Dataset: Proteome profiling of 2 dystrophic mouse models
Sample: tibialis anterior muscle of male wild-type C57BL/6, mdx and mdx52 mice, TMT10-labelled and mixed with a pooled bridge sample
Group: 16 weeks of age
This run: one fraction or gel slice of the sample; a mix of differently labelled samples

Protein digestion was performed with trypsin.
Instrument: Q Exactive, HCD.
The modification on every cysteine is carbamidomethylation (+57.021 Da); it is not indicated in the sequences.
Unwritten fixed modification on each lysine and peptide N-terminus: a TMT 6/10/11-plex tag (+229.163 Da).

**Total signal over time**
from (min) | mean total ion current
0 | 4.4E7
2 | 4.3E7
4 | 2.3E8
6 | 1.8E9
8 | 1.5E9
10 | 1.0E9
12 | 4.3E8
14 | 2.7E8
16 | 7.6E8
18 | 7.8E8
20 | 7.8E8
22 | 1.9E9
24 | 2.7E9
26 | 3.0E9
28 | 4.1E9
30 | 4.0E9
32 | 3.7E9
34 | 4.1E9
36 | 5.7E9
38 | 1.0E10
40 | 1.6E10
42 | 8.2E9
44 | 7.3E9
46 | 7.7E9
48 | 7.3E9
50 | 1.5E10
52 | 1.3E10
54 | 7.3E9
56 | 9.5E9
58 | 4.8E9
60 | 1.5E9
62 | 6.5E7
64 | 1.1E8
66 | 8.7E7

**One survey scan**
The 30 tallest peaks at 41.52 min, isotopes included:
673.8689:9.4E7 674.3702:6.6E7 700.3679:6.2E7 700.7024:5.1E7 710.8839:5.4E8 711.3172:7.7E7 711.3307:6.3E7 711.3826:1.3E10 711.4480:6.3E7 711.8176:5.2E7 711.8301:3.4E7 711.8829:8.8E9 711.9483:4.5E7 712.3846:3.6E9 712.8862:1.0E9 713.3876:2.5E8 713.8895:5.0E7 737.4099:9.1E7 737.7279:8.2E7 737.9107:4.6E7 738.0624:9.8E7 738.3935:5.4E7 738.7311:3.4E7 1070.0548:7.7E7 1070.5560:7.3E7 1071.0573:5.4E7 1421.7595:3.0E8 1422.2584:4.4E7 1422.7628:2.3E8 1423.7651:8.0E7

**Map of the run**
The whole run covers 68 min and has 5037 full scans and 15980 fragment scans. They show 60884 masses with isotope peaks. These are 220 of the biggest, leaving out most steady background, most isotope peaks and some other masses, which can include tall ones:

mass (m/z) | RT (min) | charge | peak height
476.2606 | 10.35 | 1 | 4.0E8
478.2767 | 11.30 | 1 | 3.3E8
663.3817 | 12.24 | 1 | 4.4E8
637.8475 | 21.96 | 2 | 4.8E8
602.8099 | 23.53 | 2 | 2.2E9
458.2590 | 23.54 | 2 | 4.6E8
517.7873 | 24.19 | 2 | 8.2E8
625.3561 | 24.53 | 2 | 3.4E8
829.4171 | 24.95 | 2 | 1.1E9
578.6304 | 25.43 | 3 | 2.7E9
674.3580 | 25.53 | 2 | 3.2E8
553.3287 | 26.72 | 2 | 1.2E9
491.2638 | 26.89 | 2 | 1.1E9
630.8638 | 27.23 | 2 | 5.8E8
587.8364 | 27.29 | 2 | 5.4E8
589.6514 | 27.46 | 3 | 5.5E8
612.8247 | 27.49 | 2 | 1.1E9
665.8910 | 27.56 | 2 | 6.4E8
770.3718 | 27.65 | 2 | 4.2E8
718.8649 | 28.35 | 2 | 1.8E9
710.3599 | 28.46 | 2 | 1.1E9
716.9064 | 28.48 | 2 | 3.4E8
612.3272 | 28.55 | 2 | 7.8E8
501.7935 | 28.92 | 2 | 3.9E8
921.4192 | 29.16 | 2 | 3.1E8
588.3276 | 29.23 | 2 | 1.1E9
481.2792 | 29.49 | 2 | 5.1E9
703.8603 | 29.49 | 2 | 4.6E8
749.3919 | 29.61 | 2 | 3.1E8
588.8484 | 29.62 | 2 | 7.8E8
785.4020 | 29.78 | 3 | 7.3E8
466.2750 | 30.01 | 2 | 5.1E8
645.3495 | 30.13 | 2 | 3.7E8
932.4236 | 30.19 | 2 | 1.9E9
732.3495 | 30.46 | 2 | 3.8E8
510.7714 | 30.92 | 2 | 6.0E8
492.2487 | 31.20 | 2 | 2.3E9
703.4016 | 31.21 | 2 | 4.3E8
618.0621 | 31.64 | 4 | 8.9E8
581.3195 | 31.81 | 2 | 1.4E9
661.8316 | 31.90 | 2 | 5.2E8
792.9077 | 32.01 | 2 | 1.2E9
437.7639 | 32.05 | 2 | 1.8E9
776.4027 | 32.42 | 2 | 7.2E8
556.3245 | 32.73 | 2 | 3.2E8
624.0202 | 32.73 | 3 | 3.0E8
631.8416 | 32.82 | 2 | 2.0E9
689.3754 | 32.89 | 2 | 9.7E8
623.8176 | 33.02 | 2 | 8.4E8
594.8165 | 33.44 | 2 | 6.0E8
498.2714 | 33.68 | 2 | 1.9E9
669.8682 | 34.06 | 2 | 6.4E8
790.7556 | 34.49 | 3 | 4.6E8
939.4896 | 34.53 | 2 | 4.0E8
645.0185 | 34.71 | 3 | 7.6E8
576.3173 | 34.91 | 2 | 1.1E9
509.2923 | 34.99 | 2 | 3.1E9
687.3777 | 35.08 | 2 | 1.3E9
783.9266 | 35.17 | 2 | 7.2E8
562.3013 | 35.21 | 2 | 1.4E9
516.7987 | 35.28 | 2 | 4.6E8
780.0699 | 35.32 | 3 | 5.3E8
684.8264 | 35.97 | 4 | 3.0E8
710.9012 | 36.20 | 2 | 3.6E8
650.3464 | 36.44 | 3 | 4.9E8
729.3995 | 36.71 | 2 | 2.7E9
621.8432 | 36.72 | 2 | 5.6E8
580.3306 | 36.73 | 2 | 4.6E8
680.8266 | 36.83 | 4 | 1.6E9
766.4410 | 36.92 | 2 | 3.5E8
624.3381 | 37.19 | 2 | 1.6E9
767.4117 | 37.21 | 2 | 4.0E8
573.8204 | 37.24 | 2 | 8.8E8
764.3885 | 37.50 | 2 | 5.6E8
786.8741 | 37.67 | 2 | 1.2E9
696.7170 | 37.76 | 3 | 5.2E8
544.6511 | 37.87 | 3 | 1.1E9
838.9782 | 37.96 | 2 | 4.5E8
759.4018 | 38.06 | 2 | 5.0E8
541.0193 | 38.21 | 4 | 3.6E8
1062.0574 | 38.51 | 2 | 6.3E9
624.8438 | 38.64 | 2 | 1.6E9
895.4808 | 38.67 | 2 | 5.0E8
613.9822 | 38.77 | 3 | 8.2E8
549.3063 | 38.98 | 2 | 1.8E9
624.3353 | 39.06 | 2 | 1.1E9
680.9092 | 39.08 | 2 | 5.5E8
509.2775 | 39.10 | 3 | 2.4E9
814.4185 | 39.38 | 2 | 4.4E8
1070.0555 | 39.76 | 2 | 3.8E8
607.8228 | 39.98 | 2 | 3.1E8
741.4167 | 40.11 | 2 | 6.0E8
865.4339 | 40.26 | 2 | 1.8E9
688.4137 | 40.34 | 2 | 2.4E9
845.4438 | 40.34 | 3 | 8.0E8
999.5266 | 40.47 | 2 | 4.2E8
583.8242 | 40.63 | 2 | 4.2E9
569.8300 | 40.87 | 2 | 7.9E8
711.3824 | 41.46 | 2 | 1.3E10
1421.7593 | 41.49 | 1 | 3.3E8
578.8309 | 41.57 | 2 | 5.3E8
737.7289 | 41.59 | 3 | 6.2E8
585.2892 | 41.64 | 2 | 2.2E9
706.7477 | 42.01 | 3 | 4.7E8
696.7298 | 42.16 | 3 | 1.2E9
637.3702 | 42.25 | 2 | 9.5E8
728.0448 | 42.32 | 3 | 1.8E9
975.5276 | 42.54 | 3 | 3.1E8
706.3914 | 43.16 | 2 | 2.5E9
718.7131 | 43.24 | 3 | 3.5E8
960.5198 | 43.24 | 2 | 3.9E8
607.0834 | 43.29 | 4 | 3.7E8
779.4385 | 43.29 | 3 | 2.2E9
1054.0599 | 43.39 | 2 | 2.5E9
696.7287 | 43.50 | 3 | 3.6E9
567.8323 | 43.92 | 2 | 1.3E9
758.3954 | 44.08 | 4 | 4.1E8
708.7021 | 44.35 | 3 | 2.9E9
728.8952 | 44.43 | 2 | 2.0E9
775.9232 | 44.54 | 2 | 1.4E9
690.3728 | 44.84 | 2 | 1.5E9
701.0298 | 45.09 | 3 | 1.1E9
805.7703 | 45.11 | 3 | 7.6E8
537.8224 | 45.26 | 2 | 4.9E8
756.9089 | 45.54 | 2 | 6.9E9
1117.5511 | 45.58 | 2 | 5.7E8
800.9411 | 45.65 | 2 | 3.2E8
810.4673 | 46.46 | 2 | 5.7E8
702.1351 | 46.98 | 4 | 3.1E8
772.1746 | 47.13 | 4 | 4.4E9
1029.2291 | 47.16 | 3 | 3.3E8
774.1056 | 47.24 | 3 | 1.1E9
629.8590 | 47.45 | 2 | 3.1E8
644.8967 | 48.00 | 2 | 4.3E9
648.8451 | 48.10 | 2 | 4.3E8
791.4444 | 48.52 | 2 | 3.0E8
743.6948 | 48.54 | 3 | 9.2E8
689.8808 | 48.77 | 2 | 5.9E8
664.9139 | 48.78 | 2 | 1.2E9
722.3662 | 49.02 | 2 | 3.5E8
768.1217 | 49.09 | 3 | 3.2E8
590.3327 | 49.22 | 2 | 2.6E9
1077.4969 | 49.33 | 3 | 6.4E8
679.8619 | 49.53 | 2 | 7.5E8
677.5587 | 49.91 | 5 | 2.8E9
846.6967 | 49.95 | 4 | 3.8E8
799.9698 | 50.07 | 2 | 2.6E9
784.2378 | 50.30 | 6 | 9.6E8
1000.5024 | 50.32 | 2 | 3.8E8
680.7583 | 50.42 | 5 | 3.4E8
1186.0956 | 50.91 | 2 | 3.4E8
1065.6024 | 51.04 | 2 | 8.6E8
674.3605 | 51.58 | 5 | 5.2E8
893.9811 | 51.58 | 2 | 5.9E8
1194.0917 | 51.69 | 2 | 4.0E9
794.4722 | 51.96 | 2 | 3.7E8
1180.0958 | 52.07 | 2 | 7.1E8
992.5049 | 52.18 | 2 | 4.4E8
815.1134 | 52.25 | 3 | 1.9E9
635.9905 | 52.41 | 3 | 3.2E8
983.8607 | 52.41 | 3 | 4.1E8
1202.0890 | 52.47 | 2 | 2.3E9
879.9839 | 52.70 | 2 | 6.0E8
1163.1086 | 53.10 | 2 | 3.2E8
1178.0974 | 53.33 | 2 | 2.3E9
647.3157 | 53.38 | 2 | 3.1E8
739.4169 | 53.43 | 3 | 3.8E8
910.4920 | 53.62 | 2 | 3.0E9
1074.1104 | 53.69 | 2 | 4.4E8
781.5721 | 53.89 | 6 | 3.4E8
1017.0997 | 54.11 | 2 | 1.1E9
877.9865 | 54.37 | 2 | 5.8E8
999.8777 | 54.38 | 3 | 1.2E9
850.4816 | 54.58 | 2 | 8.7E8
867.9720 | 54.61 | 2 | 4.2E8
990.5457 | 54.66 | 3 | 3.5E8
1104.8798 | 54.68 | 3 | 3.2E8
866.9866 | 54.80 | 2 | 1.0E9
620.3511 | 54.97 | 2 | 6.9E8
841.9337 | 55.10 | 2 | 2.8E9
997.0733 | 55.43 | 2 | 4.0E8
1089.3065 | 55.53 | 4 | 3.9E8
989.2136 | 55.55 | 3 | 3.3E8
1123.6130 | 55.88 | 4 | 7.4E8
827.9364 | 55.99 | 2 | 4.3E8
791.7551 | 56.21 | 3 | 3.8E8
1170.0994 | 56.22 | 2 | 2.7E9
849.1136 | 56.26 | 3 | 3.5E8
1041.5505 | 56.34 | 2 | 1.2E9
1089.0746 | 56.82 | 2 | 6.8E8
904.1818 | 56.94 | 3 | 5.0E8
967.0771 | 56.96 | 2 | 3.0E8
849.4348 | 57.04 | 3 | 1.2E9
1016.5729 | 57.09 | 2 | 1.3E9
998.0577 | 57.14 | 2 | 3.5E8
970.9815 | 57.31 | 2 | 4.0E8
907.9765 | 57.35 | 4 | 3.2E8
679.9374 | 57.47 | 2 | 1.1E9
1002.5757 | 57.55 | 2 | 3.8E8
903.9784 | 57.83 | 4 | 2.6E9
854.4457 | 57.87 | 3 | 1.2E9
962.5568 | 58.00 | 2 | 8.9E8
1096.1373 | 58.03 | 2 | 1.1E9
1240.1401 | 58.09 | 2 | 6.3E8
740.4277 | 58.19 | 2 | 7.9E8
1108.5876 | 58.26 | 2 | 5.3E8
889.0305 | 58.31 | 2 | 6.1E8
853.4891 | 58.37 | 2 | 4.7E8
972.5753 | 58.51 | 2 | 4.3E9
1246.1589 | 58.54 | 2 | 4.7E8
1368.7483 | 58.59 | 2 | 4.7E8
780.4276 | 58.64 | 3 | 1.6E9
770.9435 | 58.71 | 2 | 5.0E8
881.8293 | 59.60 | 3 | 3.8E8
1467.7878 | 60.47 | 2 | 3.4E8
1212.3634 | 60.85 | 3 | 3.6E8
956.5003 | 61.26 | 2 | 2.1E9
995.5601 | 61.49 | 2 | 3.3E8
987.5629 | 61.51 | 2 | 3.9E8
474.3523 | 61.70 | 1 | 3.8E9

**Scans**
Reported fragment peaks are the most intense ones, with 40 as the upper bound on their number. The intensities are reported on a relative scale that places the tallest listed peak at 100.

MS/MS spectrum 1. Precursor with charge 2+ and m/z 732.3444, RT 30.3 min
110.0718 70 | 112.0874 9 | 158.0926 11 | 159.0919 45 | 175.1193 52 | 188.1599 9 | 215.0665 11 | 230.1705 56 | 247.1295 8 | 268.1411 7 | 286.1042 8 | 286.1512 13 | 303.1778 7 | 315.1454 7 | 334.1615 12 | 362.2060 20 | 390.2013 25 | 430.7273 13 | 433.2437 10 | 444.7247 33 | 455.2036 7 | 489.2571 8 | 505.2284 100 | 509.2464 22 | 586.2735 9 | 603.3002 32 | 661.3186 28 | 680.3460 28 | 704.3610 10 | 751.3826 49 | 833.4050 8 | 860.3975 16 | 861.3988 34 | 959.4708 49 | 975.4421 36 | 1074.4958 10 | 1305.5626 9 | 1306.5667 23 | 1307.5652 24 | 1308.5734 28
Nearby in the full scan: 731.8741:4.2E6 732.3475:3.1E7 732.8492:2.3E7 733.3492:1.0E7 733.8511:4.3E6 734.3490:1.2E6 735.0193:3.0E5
Peak labels: y1 +R at 175.1193, y2 +Q at 303.1778, y3 +W at 489.2571, y4 +N at 603.3002, y7 +GAE at 860.3975, y8 +V at 959.4708, y9 +D at 1074.4958, b1 +C at 390.2013, b2 +D at 505.2284, b4 +VG at 661.3186, b6 +AE at 861.3988, b7 +N at 975.4421, y1-NH3 at 158.0926, y2-NH3 at 286.1512, y4-NH3 at 586.2735, a1 at 362.2060, a6 at 833.4050, int(WQ) at 315.1454, immonium R-NH3 at 112.0874, immonium W at 159.0919, intact tag at 230.1705
Peptide: CDVGAENWQR
Confidence: high
Protein: Myomesin-1 (Myom1, Q62234)

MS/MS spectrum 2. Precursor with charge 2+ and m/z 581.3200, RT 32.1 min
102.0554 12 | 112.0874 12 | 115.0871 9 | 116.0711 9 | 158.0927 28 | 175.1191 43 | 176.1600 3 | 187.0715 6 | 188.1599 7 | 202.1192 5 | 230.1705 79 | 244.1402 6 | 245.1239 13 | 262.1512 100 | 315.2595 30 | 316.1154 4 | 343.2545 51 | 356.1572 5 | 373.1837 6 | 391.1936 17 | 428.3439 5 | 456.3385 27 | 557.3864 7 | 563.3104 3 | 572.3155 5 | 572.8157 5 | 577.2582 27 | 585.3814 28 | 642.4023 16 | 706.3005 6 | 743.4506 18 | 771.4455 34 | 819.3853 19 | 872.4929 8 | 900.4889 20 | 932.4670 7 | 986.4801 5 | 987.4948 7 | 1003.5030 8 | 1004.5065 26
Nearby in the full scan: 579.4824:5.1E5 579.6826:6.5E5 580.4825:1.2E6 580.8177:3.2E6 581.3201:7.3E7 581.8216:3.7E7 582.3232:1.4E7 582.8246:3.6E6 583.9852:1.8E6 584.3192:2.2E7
Peak labels: y1 +R at 175.1191, y2 +S at 262.1512, y3 +E at 391.1936, y5 +GE at 577.2582, y6 +E at 706.3005, y7 +L at 819.3853, b1 +L at 343.2545, b2 +L at 456.3385, b3 +E at 585.3814, b4 +G at 642.4023, b5 +E at 771.4455, b6 +E at 900.4889, y1-NH3 at 158.0927, y2-H2O at 244.1402, y2-NH3 at 245.1239, y3-H2O at 373.1837, a1 at 315.2595, a2 at 428.3439, a3 at 557.3864, a5 at 743.4506, a6 at 872.4929, prec-H2O++ at 572.3155, int(EG) at 187.0715, int(EGE) at 316.1154, immonium E at 102.0554, immonium R-NH3 at 112.0874, intact tag at 230.1705, prec-H2O++ isotope at 572.8157
Peptide: LLEGEESR
Confidence: very high
Protein: Desmin (Des, P31001) (or a close relative)

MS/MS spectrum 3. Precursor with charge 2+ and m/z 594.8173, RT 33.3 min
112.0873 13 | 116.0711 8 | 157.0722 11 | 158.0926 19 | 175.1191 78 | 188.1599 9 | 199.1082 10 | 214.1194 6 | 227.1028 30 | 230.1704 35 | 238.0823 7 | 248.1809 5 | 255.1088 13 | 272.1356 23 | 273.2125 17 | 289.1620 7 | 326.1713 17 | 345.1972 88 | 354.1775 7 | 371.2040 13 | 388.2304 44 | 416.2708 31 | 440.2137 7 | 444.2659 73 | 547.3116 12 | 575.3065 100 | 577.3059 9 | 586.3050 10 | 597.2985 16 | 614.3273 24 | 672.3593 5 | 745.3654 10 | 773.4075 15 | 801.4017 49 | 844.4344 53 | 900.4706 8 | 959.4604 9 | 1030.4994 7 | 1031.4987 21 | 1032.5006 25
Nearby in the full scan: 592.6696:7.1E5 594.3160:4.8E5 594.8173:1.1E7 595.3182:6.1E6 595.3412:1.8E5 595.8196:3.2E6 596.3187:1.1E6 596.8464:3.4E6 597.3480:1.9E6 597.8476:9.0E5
Peak labels: y1 +R at 175.1191, y2 +N at 289.1620, y3 +V at 388.2304, y5 +PE at 614.3273, y6 +M at 745.3654, y7 +V at 844.4344, b1 +D at 345.1972, b2 +V at 444.2659, b3 +M at 575.3065, b4 +P at 672.3593, b5 +E at 801.4017, b6 +V at 900.4706, y1-NH3 at 158.0926, y2-NH3 at 272.1356, y3-NH3 at 371.2040, y5-NH3 at 597.2985, a2 at 416.2708, a3 at 547.3116, a5 at 773.4075, prec-NH3++ at 586.3050, int(PE-CO) at 199.1082, int(VN) at 214.1194, int(PE) at 227.1028, int(PEV) at 326.1713, int(PEVN) at 440.2137, immonium R-NH3 at 112.0873, intact tag at 230.1704
Peptide: DVMPEVNR
Confidence: very high
Protein: Glucose-6-phosphate isomerase (Gpi, P06745)

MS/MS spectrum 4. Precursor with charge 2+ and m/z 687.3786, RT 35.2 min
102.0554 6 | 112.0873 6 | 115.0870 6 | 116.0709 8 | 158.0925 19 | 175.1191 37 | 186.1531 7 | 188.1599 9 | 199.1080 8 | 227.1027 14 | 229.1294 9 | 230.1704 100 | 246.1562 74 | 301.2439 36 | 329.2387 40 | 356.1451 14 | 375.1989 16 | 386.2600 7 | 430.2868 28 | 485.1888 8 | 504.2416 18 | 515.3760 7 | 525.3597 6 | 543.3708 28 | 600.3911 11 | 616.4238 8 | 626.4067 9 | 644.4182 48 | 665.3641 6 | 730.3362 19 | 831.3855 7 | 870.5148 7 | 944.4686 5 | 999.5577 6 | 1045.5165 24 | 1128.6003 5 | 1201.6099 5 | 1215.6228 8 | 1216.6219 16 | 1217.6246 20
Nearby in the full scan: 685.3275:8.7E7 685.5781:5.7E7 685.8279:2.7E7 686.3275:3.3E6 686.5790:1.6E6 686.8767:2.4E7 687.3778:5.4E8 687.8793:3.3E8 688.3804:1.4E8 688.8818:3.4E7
Peak labels: y1 +R at 175.1191, y2 +A at 246.1562, y3 +E at 375.1989, y4 +E at 504.2416, y6 +PE at 730.3362, y7 +T at 831.3855, y8 +L at 944.4686, y9 +T at 1045.5165, b1 +V at 329.2387, b2 +T at 430.2868, b3 +L at 543.3708, b4 +T at 644.4182, b6 +PE at 870.5148, b7 +E at 999.5577, b8 +E at 1128.6003, y1-NH3 at 158.0925, y2-NH3 at 229.1294, b3-H2O at 525.3597, b4-H2O at 626.4067, a1 at 301.2439, a3 at 515.3760, a4 at 616.4238, int(TP) at 199.1080, int(PE) at 227.1027, int(PEE) at 356.1451, int(PEEE) at 485.1888, immonium E at 102.0554, immonium R-NH3 at 112.0873, intact tag at 230.1704
Peptide: VTLTPEEEAR
Confidence: very high
Protein: L-lactate dehydrogenase A chain (Ldha, P06151)

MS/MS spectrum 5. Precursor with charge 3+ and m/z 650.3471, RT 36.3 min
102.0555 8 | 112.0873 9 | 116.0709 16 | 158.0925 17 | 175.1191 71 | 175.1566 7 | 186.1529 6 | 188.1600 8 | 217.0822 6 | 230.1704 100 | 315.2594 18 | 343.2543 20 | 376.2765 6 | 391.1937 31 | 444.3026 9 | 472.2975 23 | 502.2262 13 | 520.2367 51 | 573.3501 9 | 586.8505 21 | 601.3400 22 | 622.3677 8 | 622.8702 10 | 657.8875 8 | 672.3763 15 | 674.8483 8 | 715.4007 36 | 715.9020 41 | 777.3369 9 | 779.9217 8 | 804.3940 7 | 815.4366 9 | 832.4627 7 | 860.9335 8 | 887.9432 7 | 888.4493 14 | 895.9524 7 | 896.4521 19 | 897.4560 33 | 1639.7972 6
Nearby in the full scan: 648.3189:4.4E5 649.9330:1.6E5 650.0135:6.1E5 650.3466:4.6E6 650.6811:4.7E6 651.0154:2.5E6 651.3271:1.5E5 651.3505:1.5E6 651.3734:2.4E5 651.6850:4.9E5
Peak labels: y1 +R at 175.1191, y3 +SE at 391.1937, y4 +E at 520.2367, y7 +AAD at 777.3369, y10++ +AE[Methyl]K at 674.8483, b1 +L at 343.2543, b2 +E at 472.2975, b3 +E at 601.3400, b4 +A at 672.3763, b5 +E[Methyl] at 815.4366, b6++ +K at 586.8505, b7++ +A at 622.3677, b8++ +A at 657.8875, b9++ +D at 715.4007, b10++ +E at 779.9217, y1-NH3 at 158.0925, y4-H2O at 502.2262, a1 at 315.2594, a2 at 444.3026, a3 at 573.3501, int(ES) at 217.0822, immonium E at 102.0555, immonium R-NH3 at 112.0873, intact tag at 230.1704, b7++ isotope at 622.8702, b9++ isotope at 715.9020
Peptide: LEEAE[Methyl]KAADESER
Confidence: high
Protein: Tropomyosin alpha-1 chain (Tpm1, P58771) (or a close relative)

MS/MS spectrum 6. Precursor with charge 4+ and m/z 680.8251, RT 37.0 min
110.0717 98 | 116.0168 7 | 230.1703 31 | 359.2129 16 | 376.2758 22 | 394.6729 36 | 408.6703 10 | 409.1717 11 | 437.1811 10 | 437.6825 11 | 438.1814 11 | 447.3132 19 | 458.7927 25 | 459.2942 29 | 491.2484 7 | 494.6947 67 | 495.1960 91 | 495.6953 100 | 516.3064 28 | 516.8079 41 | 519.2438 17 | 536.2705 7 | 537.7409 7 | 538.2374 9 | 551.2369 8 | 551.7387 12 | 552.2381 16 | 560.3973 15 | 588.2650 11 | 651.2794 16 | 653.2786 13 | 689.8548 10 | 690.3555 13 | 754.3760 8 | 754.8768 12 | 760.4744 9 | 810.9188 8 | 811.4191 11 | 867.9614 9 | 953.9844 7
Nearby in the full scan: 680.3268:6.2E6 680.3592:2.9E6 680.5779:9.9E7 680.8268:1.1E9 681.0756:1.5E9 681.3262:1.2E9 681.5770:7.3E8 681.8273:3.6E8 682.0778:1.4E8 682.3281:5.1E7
Peak labels: y1 +K at 376.2758, y2 +A at 447.3132, y3 +L at 560.3973, y5 +AE at 760.4744, y6++ +R at 458.7927, y7++ +D at 516.3064, b1 +E at 359.2129, b2 +C at 519.2438, b4++ +CH at 408.6703, b5++ +G at 437.1811, b6++ +D at 494.6947, b7++ +L at 551.2369, a2 at 491.2484, a3 at 651.2794, immonium H at 110.0717, intact tag at 230.1703, b5++ isotope at 437.6825, b5++ 2nd isotope at 438.1814, y6++ isotope at 459.2942
Peptide: ECCHGDLLECADDRAELAK
Confidence: very high
Protein: Albumin (Alb, P07724)

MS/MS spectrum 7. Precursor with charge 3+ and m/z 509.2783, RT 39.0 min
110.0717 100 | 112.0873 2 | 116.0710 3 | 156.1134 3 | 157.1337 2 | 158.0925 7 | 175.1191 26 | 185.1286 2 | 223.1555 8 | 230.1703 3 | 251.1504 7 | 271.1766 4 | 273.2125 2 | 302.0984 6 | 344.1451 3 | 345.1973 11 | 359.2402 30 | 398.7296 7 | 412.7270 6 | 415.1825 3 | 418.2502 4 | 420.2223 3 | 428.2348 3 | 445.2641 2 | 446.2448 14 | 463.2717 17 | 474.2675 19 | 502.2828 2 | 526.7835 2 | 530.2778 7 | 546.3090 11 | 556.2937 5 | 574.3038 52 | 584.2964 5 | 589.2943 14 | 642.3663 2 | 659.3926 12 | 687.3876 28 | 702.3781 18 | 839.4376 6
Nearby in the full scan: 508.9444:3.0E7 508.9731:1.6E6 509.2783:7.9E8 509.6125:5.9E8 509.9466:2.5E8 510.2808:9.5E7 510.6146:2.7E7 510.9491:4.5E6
Peak labels: y1 +R at 175.1191, y3 +AL at 359.2402, y4 +D at 474.2675, y5 +D at 589.2943, y6 +L at 702.3781, y7 +H at 839.4376, y7++ at 420.2223, b1 +D at 345.1973, b2 +T at 446.2448, b3 +Q at 574.3038, b4 +L at 687.3876, b5++ +H at 412.7270, b7++ +LD at 526.7835, b8++ +D at 584.2964, y1-NH3 at 158.0925, y2-NH3 at 271.1766, b2-H2O at 428.2348, b3-H2O at 556.2937, a2 at 418.2502, a3 at 546.3090, a4 at 659.3926, int(AL-CO) at 157.1337, int(AL) at 185.1286, int(LH-CO) at 223.1555, int(LH) at 251.1504, int(DDA) at 302.0984, int(LDD) at 344.1451, int(LDDA) at 415.1825, immonium H at 110.0717, immonium R-NH3 at 112.0873, intact tag at 230.1703
Peptide: DTQLHLDDALR
Confidence: very high
Protein: Myosin-4 (Myh4, Q5SX39) (or a close relative)

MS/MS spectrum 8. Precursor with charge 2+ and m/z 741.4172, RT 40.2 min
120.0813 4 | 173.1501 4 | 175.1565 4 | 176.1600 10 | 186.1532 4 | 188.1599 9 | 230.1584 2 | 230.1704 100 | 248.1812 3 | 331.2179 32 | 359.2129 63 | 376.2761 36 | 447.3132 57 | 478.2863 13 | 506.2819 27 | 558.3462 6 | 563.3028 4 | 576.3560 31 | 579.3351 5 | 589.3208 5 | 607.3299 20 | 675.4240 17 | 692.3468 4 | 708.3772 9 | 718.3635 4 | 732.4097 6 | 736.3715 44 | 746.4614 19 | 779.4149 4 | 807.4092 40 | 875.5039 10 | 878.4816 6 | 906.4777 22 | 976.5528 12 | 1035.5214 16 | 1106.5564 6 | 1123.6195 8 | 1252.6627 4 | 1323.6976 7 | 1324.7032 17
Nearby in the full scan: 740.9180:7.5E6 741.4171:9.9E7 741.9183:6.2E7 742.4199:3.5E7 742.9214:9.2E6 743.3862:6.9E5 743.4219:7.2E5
Peak labels: y1 +K at 376.2761, y2 +A at 447.3132, y3 +E at 576.3560, y4 +V at 675.4240, y5 +A at 746.4614, y6 +E at 875.5039, y7 +T at 976.5528, y8 +F at 1123.6195, b1 +E at 359.2129, b2 +F at 506.2819, b3 +T at 607.3299, b4 +E at 736.3715, b5 +A at 807.4092, b6 +V at 906.4777, b7 +E at 1035.5214, b8 +A at 1106.5564, y3-H2O at 558.3462, b3-H2O at 589.3208, b4-H2O at 718.3635, a1 at 331.2179, a2 at 478.2863, a3 at 579.3351, a4 at 708.3772, a5 at 779.4149, a6 at 878.4816, prec-H2O++ at 732.4097, immonium F at 120.0813, intact tag at 230.1704
Peptide: EFTEAVEAK
Confidence: very high
Protein: Prohibitin 1 (Phb1, P67778)

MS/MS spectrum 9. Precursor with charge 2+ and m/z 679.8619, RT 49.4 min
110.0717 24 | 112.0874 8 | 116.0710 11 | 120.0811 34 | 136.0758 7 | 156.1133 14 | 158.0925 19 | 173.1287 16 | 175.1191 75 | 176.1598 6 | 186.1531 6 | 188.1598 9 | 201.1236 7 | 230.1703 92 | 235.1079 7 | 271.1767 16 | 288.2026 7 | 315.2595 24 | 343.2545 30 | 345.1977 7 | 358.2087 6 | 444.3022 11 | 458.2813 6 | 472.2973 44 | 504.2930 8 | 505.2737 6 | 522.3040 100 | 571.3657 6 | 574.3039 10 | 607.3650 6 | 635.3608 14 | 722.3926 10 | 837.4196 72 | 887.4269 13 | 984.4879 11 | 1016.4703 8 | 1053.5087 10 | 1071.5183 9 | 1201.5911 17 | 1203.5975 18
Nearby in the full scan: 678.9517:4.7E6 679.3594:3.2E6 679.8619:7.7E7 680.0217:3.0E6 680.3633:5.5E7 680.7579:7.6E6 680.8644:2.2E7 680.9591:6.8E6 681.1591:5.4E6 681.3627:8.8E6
Peak labels: y1 +R at 175.1191, y2 +I at 288.2026, y4 +FS at 522.3040, y7 +YSD at 887.4269, y8 +E at 1016.4703, b1 +L at 343.2545, b2 +E at 472.2973, b3 +Y at 635.3608, b4 +S at 722.3926, b5 +D at 837.4196, b6 +F at 984.4879, b7 +S at 1071.5183, y1-NH3 at 158.0925, y2-NH3 at 271.1767, y3-NH3 at 358.2087, y4-H2O at 504.2930, y4-NH3 at 505.2737, b7-H2O at 1053.5087, a1 at 315.2595, a2 at 444.3022, a3 at 607.3650, int(SI-CO) at 173.1287, int(SI) at 201.1236, int(FS) at 235.1079, immonium R-NH3 at 112.0874, immonium F at 120.0811, immonium Y at 136.0758, intact tag at 230.1703
Peptide: LEYSDFSIR
Confidence: very high
Protein: Acylphosphatase-2 (Acyp2, P56375)

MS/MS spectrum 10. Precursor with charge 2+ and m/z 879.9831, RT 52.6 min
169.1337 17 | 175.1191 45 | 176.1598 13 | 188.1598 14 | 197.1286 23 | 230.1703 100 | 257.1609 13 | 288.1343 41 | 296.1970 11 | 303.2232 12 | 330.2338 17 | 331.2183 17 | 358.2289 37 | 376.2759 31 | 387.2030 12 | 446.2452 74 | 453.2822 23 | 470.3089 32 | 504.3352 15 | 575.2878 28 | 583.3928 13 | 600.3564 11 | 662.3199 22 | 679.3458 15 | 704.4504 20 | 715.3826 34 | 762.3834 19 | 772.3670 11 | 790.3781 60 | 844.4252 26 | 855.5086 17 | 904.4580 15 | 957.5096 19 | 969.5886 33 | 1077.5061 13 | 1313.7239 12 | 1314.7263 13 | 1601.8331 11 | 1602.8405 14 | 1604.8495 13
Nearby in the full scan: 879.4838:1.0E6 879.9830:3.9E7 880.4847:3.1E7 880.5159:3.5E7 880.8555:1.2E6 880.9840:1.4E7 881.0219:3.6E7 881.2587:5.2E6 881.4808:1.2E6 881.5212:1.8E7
Peak labels: y1 +R at 175.1191, y4 +PVV at 470.3089, y5 +L at 583.3928, y8 +PW[Trp->Kynurenin]V at 969.5886, y11 +ESQ at 1313.7239, b1 +T at 331.2183, b2 +D at 446.2452, b3 +E at 575.2878, b4 +S at 662.3199, b5 +Q at 790.3781, b7 +PW[Trp->Kynurenin] at 1077.5061, y2-NH3 at 257.1609, y4-NH3 at 453.2822, y7-NH3 at 855.5086, b5-H2O at 772.3670, a1 at 303.2232, a5 at 762.3834, int(PV-CO) at 169.1337, int(PV) at 197.1286, int(PW[Trp->Kynurenin]) at 288.1343, int(PVV) at 296.1970, int(PW[Trp->Kynurenin]V) at 387.2030, intact tag at 230.1703, y11 isotope at 1314.7263
Peptide: TDESQPW[Trp->Kynurenin]VLPVVR
Confidence: high
Protein: Aspartate aminotransferase, cytoplasmic (Got1, P05201)

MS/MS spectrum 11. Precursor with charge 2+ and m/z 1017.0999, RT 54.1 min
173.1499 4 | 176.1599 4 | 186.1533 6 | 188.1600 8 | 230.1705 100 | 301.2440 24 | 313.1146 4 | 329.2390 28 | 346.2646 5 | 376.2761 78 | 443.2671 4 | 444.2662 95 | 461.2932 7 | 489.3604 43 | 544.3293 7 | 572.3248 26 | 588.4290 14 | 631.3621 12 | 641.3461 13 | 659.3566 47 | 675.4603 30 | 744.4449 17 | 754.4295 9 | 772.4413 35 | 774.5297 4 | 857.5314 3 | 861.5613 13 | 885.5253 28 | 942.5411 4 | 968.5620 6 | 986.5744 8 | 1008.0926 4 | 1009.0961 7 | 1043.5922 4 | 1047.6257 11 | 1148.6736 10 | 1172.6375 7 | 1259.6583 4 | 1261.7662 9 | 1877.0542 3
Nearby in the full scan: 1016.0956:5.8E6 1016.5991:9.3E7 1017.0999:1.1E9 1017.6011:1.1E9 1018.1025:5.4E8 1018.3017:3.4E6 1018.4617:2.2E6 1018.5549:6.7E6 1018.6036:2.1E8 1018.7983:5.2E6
Peak labels: y1 +K at 376.2761, y2 +I at 489.3604, y3 +V at 588.4290, y4 +S at 675.4603, y5 +V at 774.5297, y6 +S at 861.5613, y8 +GE at 1047.6257, y9 +T at 1148.6736, y10 +L at 1261.7662, b1 +V at 329.2390, b2 +D at 444.2662, b3 +Q at 572.3248, b4 +S at 659.3566, b5 +I at 772.4413, b6 +L at 885.5253, b7 +T at 986.5744, b8 +G at 1043.5922, b9 +E at 1172.6375, b10 +S at 1259.6583, b4-H2O at 641.3461, b5-H2O at 754.4295, b7-H2O at 968.5620, a1 at 301.2440, a3 at 544.3293, a4 at 631.3621, a5 at 744.4449, a6 at 857.5314, prec-H2O++ at 1008.0926, intact tag at 230.1705
Peptide: VDQSILTGESVSVIK
Confidence: very high
Protein: Sarcoplasmic/endoplasmic reticulum calcium ATPase 1 (Atp2a1, Q8R429) (or a close relative)

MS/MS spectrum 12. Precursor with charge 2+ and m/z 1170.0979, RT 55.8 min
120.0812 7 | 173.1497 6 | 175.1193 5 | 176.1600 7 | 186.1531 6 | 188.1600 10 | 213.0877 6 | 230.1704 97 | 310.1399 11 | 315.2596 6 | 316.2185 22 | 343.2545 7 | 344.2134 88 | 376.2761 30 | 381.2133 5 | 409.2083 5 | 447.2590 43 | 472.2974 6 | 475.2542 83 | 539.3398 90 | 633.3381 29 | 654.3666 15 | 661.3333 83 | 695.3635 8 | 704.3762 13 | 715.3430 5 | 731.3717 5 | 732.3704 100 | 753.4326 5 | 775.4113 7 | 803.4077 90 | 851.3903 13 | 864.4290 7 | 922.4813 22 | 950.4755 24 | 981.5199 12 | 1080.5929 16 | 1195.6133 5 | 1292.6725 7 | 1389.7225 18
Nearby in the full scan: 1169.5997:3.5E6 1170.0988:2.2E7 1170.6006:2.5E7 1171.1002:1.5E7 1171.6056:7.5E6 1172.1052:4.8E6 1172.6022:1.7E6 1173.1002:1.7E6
Peak labels: y1 +K at 376.2761, y2 +Y at 539.3398, y3 +D at 654.3666, y4 +V at 753.4326, y7 +GGN at 981.5199, y8 +V at 1080.5929, y9 +D at 1195.6133, y10 +P at 1292.6725, y11 +P at 1389.7225, y11++ at 695.3635, b1 +N at 344.2134, b2 +M at 475.2542, b3 +W at 661.3333, b4 +A at 732.3704, b5 +A at 803.4077, b6 +F at 950.4755, b4-NH3 at 715.3430, a1 at 316.2185, a2 at 447.2590, a3 at 633.3381, a4 at 704.3762, a5 at 775.4113, a6 at 922.4813, int(PD) at 213.0877, int(PPD) at 310.1399, int(PPDV) at 409.2083, immonium F at 120.0812, intact tag at 230.1704
Peptide: NMWAAFPPDVGGNVDYK
Confidence: very high
Protein: Myosin regulatory light chain 11 (Myl11, P97457)

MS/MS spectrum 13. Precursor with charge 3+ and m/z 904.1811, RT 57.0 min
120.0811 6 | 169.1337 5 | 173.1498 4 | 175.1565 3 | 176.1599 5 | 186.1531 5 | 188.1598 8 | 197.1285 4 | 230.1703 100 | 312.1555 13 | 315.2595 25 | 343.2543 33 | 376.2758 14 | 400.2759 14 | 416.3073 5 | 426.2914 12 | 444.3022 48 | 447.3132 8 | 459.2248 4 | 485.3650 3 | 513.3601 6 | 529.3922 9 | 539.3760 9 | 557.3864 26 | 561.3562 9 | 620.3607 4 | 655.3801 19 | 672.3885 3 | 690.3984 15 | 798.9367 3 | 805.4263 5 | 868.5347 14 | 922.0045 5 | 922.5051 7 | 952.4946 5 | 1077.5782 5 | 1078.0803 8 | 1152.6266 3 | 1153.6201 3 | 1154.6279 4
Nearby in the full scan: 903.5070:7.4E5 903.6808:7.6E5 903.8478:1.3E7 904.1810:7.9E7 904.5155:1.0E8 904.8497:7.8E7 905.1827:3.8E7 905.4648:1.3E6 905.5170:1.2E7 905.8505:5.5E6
Peak labels: y1 +K at 376.2758, y2 +A at 447.3132, y3 +N at 561.3562, y4 +E at 690.3984, y5 +D at 805.4263, y6 +F at 952.4946, y7++ +K at 655.3801, y10++ +TAD at 798.9367, y12++ +FV at 922.0045, y15++ +PVD at 1077.5782, b1 +I at 343.2543, b2 +T at 444.3022, b3 +L at 557.3864, b6 +PVD at 868.5347, y4-H2O at 672.3885, b2-H2O at 426.2914, b3-H2O at 539.3760, a1 at 315.2595, a2 at 416.3073, a3 at 529.3922, int(PV-CO) at 169.1337, int(PV) at 197.1285, int(PVD) at 312.1555, int(PVDF) at 459.2248, int(DKF) at 620.3607, immonium F at 120.0811, intact tag at 230.1703, y12++ isotope at 922.5051, y15++ isotope at 1078.0803
Peptide: ITLPVDFVTADKFDENAK
Confidence: very high
Protein: Phosphoglycerate kinase 1 (Pgk1, P09411)

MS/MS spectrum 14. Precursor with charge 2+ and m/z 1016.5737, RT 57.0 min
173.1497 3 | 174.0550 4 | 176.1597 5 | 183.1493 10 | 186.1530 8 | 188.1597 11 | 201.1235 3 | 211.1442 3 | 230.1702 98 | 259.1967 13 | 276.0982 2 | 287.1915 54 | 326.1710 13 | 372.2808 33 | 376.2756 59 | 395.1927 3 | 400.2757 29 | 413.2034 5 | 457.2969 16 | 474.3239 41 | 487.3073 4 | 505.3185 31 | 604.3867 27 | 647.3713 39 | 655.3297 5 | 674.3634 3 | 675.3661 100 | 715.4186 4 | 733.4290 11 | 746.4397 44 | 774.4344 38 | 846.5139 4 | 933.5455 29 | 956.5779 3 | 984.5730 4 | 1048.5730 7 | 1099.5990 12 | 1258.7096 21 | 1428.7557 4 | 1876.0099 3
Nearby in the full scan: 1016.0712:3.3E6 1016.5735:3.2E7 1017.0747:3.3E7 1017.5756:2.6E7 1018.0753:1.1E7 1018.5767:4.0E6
Peak labels: y1 +K at 376.2756, y2 +E at 505.3185, y3 +V at 604.3867, y4 +E at 733.4290, y5 +L at 846.5139, y6 +S at 933.5455, y7 +D at 1048.5730, y9 +PI at 1258.7096, b1 +G at 287.1915, b2 +I at 400.2757, b3 +G at 457.2969, b4 +W[Dioxidation] at 675.3661, b5 +V at 774.4344, b7 +PI at 984.5730, b8 +D at 1099.5990, b11 +SLE at 1428.7557, y2-H2O at 487.3073, y4-H2O at 715.4186, a1 at 259.1967, a2 at 372.2808, a4 at 647.3713, a5 at 746.4397, a7 at 956.5779, int(PI-CO) at 183.1493, int(SL) at 201.1235, int(PI) at 211.1442, int(GW[Dioxidation]) at 276.0982, int(PID) at 326.1710, int(PIDS) at 413.2034, int(PIDSLE) at 655.3297, intact tag at 230.1702
Peptide: GIGW[Dioxidation]VPIDSLEVEK
Confidence: high
Protein: Nebulin (Neb, A0A571BF58)

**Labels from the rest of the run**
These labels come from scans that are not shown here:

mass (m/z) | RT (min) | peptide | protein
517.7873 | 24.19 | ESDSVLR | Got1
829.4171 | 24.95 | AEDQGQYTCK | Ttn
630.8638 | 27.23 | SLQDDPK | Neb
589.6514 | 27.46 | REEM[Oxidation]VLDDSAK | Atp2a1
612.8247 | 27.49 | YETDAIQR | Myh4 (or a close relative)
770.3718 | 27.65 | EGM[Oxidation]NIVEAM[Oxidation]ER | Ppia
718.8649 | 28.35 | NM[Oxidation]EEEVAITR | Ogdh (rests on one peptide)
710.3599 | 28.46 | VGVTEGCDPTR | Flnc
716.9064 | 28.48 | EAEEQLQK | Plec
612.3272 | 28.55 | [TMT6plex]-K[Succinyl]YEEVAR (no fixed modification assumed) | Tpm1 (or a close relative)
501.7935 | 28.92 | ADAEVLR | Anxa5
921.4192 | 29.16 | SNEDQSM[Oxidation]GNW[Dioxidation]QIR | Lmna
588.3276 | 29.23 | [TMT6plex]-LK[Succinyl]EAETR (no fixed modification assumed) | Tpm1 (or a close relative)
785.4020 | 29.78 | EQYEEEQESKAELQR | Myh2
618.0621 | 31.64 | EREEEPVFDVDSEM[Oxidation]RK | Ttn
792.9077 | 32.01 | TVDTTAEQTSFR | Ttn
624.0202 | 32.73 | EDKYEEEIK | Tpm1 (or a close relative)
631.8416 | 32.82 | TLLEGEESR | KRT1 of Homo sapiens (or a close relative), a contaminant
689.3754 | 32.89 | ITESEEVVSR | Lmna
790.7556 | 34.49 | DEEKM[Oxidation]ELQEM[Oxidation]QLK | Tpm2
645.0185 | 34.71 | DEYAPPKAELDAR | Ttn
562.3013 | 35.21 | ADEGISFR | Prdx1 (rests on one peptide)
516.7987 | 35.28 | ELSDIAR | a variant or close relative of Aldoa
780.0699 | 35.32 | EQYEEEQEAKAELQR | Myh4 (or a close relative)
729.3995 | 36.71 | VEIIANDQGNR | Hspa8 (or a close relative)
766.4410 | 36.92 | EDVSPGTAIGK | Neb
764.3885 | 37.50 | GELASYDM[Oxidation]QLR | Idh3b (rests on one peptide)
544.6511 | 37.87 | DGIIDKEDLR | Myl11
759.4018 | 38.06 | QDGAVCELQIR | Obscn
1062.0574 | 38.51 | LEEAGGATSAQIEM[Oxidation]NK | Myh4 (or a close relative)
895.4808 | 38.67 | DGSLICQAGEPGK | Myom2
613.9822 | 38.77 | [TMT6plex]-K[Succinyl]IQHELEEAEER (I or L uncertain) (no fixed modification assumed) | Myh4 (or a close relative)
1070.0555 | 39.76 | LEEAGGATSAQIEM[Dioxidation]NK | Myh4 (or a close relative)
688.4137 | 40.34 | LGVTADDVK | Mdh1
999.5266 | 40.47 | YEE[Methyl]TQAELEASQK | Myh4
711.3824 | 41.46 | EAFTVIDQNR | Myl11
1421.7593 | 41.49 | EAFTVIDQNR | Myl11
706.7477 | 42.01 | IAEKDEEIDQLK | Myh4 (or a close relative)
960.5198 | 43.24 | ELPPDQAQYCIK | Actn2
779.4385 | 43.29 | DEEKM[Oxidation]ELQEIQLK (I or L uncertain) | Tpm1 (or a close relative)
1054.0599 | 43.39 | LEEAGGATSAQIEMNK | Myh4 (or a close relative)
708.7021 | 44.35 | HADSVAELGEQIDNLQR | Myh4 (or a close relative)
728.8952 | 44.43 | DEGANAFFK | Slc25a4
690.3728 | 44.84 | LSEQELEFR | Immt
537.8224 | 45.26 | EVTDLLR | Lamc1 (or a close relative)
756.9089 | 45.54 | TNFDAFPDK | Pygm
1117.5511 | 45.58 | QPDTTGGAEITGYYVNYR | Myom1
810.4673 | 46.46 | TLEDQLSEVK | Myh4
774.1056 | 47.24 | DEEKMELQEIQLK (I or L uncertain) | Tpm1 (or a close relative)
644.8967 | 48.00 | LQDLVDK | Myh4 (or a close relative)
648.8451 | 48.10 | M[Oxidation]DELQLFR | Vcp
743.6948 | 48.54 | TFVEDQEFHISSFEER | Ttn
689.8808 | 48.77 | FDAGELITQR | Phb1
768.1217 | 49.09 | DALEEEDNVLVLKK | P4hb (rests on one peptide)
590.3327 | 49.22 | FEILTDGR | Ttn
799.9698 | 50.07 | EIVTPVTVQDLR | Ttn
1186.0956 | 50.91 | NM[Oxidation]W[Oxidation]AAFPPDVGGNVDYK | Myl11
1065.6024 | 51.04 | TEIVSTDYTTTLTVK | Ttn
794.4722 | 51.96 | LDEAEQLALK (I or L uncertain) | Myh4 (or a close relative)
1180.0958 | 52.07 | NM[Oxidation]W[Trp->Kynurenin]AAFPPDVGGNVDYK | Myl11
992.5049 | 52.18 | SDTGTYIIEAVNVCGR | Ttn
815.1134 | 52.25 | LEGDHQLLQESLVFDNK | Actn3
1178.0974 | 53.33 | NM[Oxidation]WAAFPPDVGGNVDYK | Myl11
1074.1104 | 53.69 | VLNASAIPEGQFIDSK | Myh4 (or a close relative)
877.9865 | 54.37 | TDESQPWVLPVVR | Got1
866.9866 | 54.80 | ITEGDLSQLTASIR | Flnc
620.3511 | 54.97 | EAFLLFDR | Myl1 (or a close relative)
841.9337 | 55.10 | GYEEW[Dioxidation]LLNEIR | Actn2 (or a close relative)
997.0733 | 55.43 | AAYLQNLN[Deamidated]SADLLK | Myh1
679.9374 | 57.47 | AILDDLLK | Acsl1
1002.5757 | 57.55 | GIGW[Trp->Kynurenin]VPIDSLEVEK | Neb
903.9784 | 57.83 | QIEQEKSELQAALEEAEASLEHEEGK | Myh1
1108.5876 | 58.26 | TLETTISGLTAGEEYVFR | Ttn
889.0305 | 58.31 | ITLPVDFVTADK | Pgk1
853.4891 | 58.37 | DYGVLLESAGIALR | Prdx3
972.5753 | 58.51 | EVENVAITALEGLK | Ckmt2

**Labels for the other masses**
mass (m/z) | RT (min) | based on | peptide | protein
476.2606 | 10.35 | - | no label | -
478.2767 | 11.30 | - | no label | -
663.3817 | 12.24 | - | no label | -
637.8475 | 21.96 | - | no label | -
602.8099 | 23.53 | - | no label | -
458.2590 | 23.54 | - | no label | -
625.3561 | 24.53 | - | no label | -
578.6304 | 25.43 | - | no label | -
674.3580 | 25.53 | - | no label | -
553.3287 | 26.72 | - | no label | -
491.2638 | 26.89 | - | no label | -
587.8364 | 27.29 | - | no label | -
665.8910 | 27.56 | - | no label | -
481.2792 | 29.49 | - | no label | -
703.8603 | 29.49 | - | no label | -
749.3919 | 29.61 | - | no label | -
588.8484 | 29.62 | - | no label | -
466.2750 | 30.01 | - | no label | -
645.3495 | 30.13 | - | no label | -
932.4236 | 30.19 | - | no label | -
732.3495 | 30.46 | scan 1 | CDVGAENWQR | Myom1
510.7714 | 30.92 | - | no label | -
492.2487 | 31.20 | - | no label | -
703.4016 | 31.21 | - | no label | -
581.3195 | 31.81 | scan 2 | LLEGEESR | Des (or a close relative)
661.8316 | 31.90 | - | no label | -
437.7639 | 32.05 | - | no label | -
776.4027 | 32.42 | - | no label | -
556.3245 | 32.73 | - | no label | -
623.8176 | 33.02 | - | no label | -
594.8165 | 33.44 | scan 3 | DVMPEVNR | Gpi
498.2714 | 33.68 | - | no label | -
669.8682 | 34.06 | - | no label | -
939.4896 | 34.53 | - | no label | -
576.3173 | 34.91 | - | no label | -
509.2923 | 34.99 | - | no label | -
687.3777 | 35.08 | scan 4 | VTLTPEEEAR | Ldha
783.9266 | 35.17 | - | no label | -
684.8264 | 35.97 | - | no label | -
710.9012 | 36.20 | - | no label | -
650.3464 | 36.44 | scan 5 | LEEAE[Methyl]KAADESER | Tpm1 (or a close relative)
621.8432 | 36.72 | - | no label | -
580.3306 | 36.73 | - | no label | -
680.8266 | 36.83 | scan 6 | ECCHGDLLECADDRAELAK | Alb
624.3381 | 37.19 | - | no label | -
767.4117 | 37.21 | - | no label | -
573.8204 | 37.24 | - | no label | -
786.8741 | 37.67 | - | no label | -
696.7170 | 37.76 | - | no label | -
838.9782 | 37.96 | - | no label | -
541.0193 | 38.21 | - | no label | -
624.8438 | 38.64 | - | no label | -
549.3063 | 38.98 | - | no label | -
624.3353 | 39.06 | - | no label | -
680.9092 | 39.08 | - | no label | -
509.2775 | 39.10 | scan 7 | DTQLHLDDALR | Myh4 (or a close relative)
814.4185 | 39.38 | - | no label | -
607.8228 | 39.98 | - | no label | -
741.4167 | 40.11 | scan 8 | EFTEAVEAK | Phb1
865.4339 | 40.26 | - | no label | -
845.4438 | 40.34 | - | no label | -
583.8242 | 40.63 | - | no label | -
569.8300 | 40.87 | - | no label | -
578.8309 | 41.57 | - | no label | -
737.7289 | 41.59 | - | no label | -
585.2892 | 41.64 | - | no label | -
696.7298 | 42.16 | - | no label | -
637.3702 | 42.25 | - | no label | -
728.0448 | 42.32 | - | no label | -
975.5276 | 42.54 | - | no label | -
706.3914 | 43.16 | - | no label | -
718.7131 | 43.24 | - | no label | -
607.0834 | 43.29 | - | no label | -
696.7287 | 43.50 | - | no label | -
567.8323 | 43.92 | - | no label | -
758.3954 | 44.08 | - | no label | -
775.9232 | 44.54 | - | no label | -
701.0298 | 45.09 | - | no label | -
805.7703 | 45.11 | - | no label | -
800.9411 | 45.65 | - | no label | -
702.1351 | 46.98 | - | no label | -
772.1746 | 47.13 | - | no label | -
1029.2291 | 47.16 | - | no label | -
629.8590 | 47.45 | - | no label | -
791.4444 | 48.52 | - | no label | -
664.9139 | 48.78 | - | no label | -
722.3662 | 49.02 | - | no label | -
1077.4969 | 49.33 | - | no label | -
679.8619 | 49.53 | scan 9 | LEYSDFSIR | Acyp2
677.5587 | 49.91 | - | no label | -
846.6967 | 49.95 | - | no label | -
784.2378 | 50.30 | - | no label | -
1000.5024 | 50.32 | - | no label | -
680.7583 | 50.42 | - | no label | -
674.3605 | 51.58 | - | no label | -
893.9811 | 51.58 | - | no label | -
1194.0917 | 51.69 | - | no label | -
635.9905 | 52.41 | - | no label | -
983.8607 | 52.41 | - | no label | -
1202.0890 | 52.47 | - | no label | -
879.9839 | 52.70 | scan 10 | TDESQPW[Trp->Kynurenin]VLPVVR | Got1
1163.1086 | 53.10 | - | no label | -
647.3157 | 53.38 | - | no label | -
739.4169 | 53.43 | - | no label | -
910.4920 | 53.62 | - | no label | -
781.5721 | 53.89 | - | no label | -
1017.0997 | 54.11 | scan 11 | VDQSILTGESVSVIK | Atp2a1 (or a close relative)
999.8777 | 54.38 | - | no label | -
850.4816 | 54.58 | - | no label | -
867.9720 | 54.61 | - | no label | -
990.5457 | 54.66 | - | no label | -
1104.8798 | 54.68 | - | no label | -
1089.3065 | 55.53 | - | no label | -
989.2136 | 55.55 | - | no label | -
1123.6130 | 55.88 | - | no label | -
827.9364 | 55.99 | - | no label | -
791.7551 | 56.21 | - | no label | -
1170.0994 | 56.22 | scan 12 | NMWAAFPPDVGGNVDYK | Myl11
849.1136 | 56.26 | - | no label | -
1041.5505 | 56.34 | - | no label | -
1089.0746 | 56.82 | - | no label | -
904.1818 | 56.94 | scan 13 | ITLPVDFVTADKFDENAK | Pgk1
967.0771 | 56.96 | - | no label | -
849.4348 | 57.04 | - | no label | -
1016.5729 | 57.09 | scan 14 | GIGW[Dioxidation]VPIDSLEVEK | Neb
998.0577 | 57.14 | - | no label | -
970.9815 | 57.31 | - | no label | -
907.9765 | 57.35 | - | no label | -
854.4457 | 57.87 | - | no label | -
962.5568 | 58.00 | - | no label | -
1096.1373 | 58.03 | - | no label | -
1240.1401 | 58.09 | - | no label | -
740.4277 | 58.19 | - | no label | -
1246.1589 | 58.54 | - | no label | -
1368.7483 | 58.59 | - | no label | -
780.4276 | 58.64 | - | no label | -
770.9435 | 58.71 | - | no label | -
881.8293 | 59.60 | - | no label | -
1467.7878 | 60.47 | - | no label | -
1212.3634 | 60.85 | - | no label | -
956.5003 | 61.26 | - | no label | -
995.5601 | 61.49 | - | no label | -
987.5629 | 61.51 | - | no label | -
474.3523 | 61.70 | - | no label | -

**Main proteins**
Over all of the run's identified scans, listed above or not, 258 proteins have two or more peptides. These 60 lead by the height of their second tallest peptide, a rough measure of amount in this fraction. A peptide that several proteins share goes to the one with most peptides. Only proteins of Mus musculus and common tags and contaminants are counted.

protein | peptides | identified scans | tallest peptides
Myosin-4 (Myh4, Q5SX39) | 93 | 187 | 6.3E9 4.3E9 2.9E9
Myosin regulatory light chain 11 (Myl11, P97457) | 16 | 64 | 1.3E10 2.7E9 1.1E9
Titin (Ttn, A2ASS6) | 198 | 272 | 2.6E9 2.6E9 1.2E9
Tropomyosin alpha-1 chain (Tpm1, P58771) | 24 | 45 | 2.2E9 1.1E9 7.8E8
Filamin-C (Flnc, Q8VHX6) | 7 | 8 | 1.1E9 1.0E9 1.5E8
Actin, alpha skeletal muscle (Acta1, P68134) | 14 | 19 | 1.2E9 8.1E8 3.9E8
Alpha-actinin-2 (Actn2, Q9JI91) | 6 | 18 | 2.8E9 7.8E8 3.9E8
Aspartate aminotransferase, cytoplasmic (Got1, P05201) | 4 | 8 | 8.2E8 6.0E8 1.5E7
Prohibitin 1 (Phb1, P67778) | 2 | 2 | 6.0E8 5.9E8
Nebulin (Neb, A0A571BF58) | 54 | 68 | 1.3E9 5.8E8 3.5E8
Sarcoplasmic/endoplasmic reticulum calcium ATPase 1 (Atp2a1, Q8R429) | 22 | 36 | 1.1E9 5.5E8 2.0E8
Phosphoglycerate kinase 1 (Pgk1, P09411) | 5 | 5 | 6.1E8 5.0E8 8.6E6
Fructose-bisphosphate aldolase A (Aldoa, P05064) | 7 | 8 | 1.3E9 4.6E8 1.0E8
Myosin-1 (Myh1, Q5SX40) | 22 | 28 | 2.6E9 4.0E8 1.3E8
Creatine kinase M-type (Ckm, P07310) | 10 | 17 | 5.7E8 4.0E8 9.1E7
ADP/ATP translocase 1 (Slc25a4, P48962) | 2 | 5 | 2.0E9 4.0E8
Myomesin-1 (Myom1, Q62234) | 9 | 20 | 5.7E8 3.8E8 9.0E7
Prelamin-A/C (Lmna, P48678) | 6 | 10 | 9.7E8 3.1E8 4.6E7
Thioredoxin-dependent peroxide reductase, mitochondrial (Prdx3, P20108) | 4 | 4 | 4.7E8 3.0E8 3.2E7
Alpha-actinin-3 (Actn3, O88990) | 15 | 23 | 1.9E9 2.6E8 4.6E7
Beta-enolase (Eno3, P21550) | 9 | 10 | 2.7E8 2.5E8 7.4E7
Elongation factor 2 (Eef2, P58252) | 5 | 6 | 2.7E8 2.2E8 1.6E7
Plectin (Plec, Q9QXS1) | 28 | 31 | 3.4E8 2.1E8 1.0E8
Tropomyosin beta chain (Tpm2, P58774) | 13 | 20 | 4.6E8 2.0E8 1.4E8
ATP synthase F(1) complex subunit alpha, mitochondrial (Atp5f1a, Q03265) | 10 | 12 | 1.1E9 2.0E8 6.2E7
Glycogen phosphorylase, muscle form (Pygm, Q9WUB3) | 22 | 29 | 6.9E9 1.9E8 1.5E8
Myosin-binding protein C, slow-type (Mybpc1, Q6P6L5) | 8 | 11 | 2.5E8 1.5E8 1.3E8
Cytoplasmic dynein 1 heavy chain 1 (Dync1h1, Q9JHU4) | 9 | 10 | 1.4E8 1.4E8 6.4E7
Ryanodine receptor 1 (Ryr1, E9PZQ0) | 15 | 24 | 2.0E8 1.3E8 4.5E7
Myosin-binding protein C, fast-type (Mybpc2, Q5XKE0) | 14 | 21 | 1.6E8 1.3E8 6.3E7
Long-chain-fatty-acid--CoA ligase 1 (Acsl1, P41216) | 4 | 6 | 1.1E9 1.3E8 1.0E8
Albumin (Alb, P07724) | 12 | 16 | 1.6E9 1.2E8 2.9E7
Pyruvate kinase PKM (Pkm, P52480) | 6 | 9 | 1.3E8 1.2E8 1.2E7
Propionyl-CoA carboxylase beta chain, mitochondrial (Pccb, Q99MN9) | 3 | 3 | 2.5E8 1.2E8 3.6E6
Protein-glutamine gamma-glutamyltransferase 2 (Tgm2, P21981) | 3 | 3 | 1.3E8 1.2E8 4.1E7
Telethonin (Tcap, O70548) | 2 | 3 | 2.1E8 1.2E8
AHNAK nucleoprotein (Ahnak, E9Q616) | 9 | 10 | 2.9E8 1.1E8 1.1E8
NADH dehydrogenase [ubiquinone] iron-sulfur protein 4, mitochondrial (Ndufs4, Q9CXZ1) | 2 | 8 | 2.2E8 1.1E8
Malate dehydrogenase, cytoplasmic (Mdh1, P14152) | 2 | 3 | 2.4E9 8.8E7
Troponin C, skeletal muscle (Tnnc2, P20801) | 8 | 11 | 1.1E8 8.7E7 4.4E7
Myosin light chain 1/3, skeletal muscle isoform (Myl1, P05977) | 5 | 8 | 6.9E8 7.5E7 6.2E7
Myosin regulatory light chain 12B (Myl12b, Q3THE2) (or a close relative) | 2 | 2 | 1.0E8 7.5E7
Desmin (Des, P31001) | 11 | 12 | 1.4E9 7.3E7 3.3E7
Tenascin XB (Tnxb, A0A5F8MPH8) | 2 | 2 | 8.3E7 6.7E7
Obscurin (Obscn, A2AAJ9) | 11 | 12 | 5.0E8 6.4E7 3.0E7
Hexokinase-2 (Hk2, O08528) | 4 | 5 | 2.1E8 6.4E7 2.4E6
Sarcalumenin (Srl, Q7TQ48) | 5 | 7 | 8.6E7 6.3E7 1.7E7
Laminin subunit beta-2 (Lamb2, Q61292) | 2 | 3 | 2.4E8 5.7E7
Striated muscle-specific serine/threonine-protein kinase (Speg, Q62407) | 6 | 7 | 2.1E8 5.4E7 9.8E6
Aconitate hydratase, mitochondrial (Aco2, Q99KI0) | 6 | 12 | 1.4E8 5.2E7 3.3E7
ATP synthase F(1) complex catalytic subunit beta, mitochondrial (Atp5f1b, P56480) | 6 | 7 | 5.7E7 4.3E7 2.6E7
Spectrin beta chain, erythrocytic (Sptb, P15508) | 3 | 4 | 4.3E7 4.2E7 1.9E7
Carboxylesterase 1C (Ces1c, P23953) | 2 | 2 | 6.1E7 4.0E7
Heat shock cognate 71 kDa protein (Hspa8, P63017) | 5 | 9 | 2.7E9 3.9E7 2.3E7
Myoglobin (Mb, P04247) | 5 | 6 | 9.3E7 3.8E7 1.8E7
Myomesin 2 (Myom2, Q14BI5) | 9 | 10 | 5.0E8 3.7E7 2.2E7
Myc box-dependent-interacting protein 1 (Bin1, O08539) | 3 | 4 | 9.1E7 3.3E7 2.3E6
Parvalbumin alpha (Pvalb, P32848) | 3 | 6 | 6.6E7 3.2E7 2.9E7
ATP synthase F(1) complex subunit gamma, mitochondrial (Atp5f1c, Q91VR2) | 3 | 4 | 6.0E8 3.1E7 6.9E6
Glycerol-3-phosphate dehydrogenase, mitochondrial (Gpd2, Q64521) | 2 | 3 | 1.4E8 3.1E7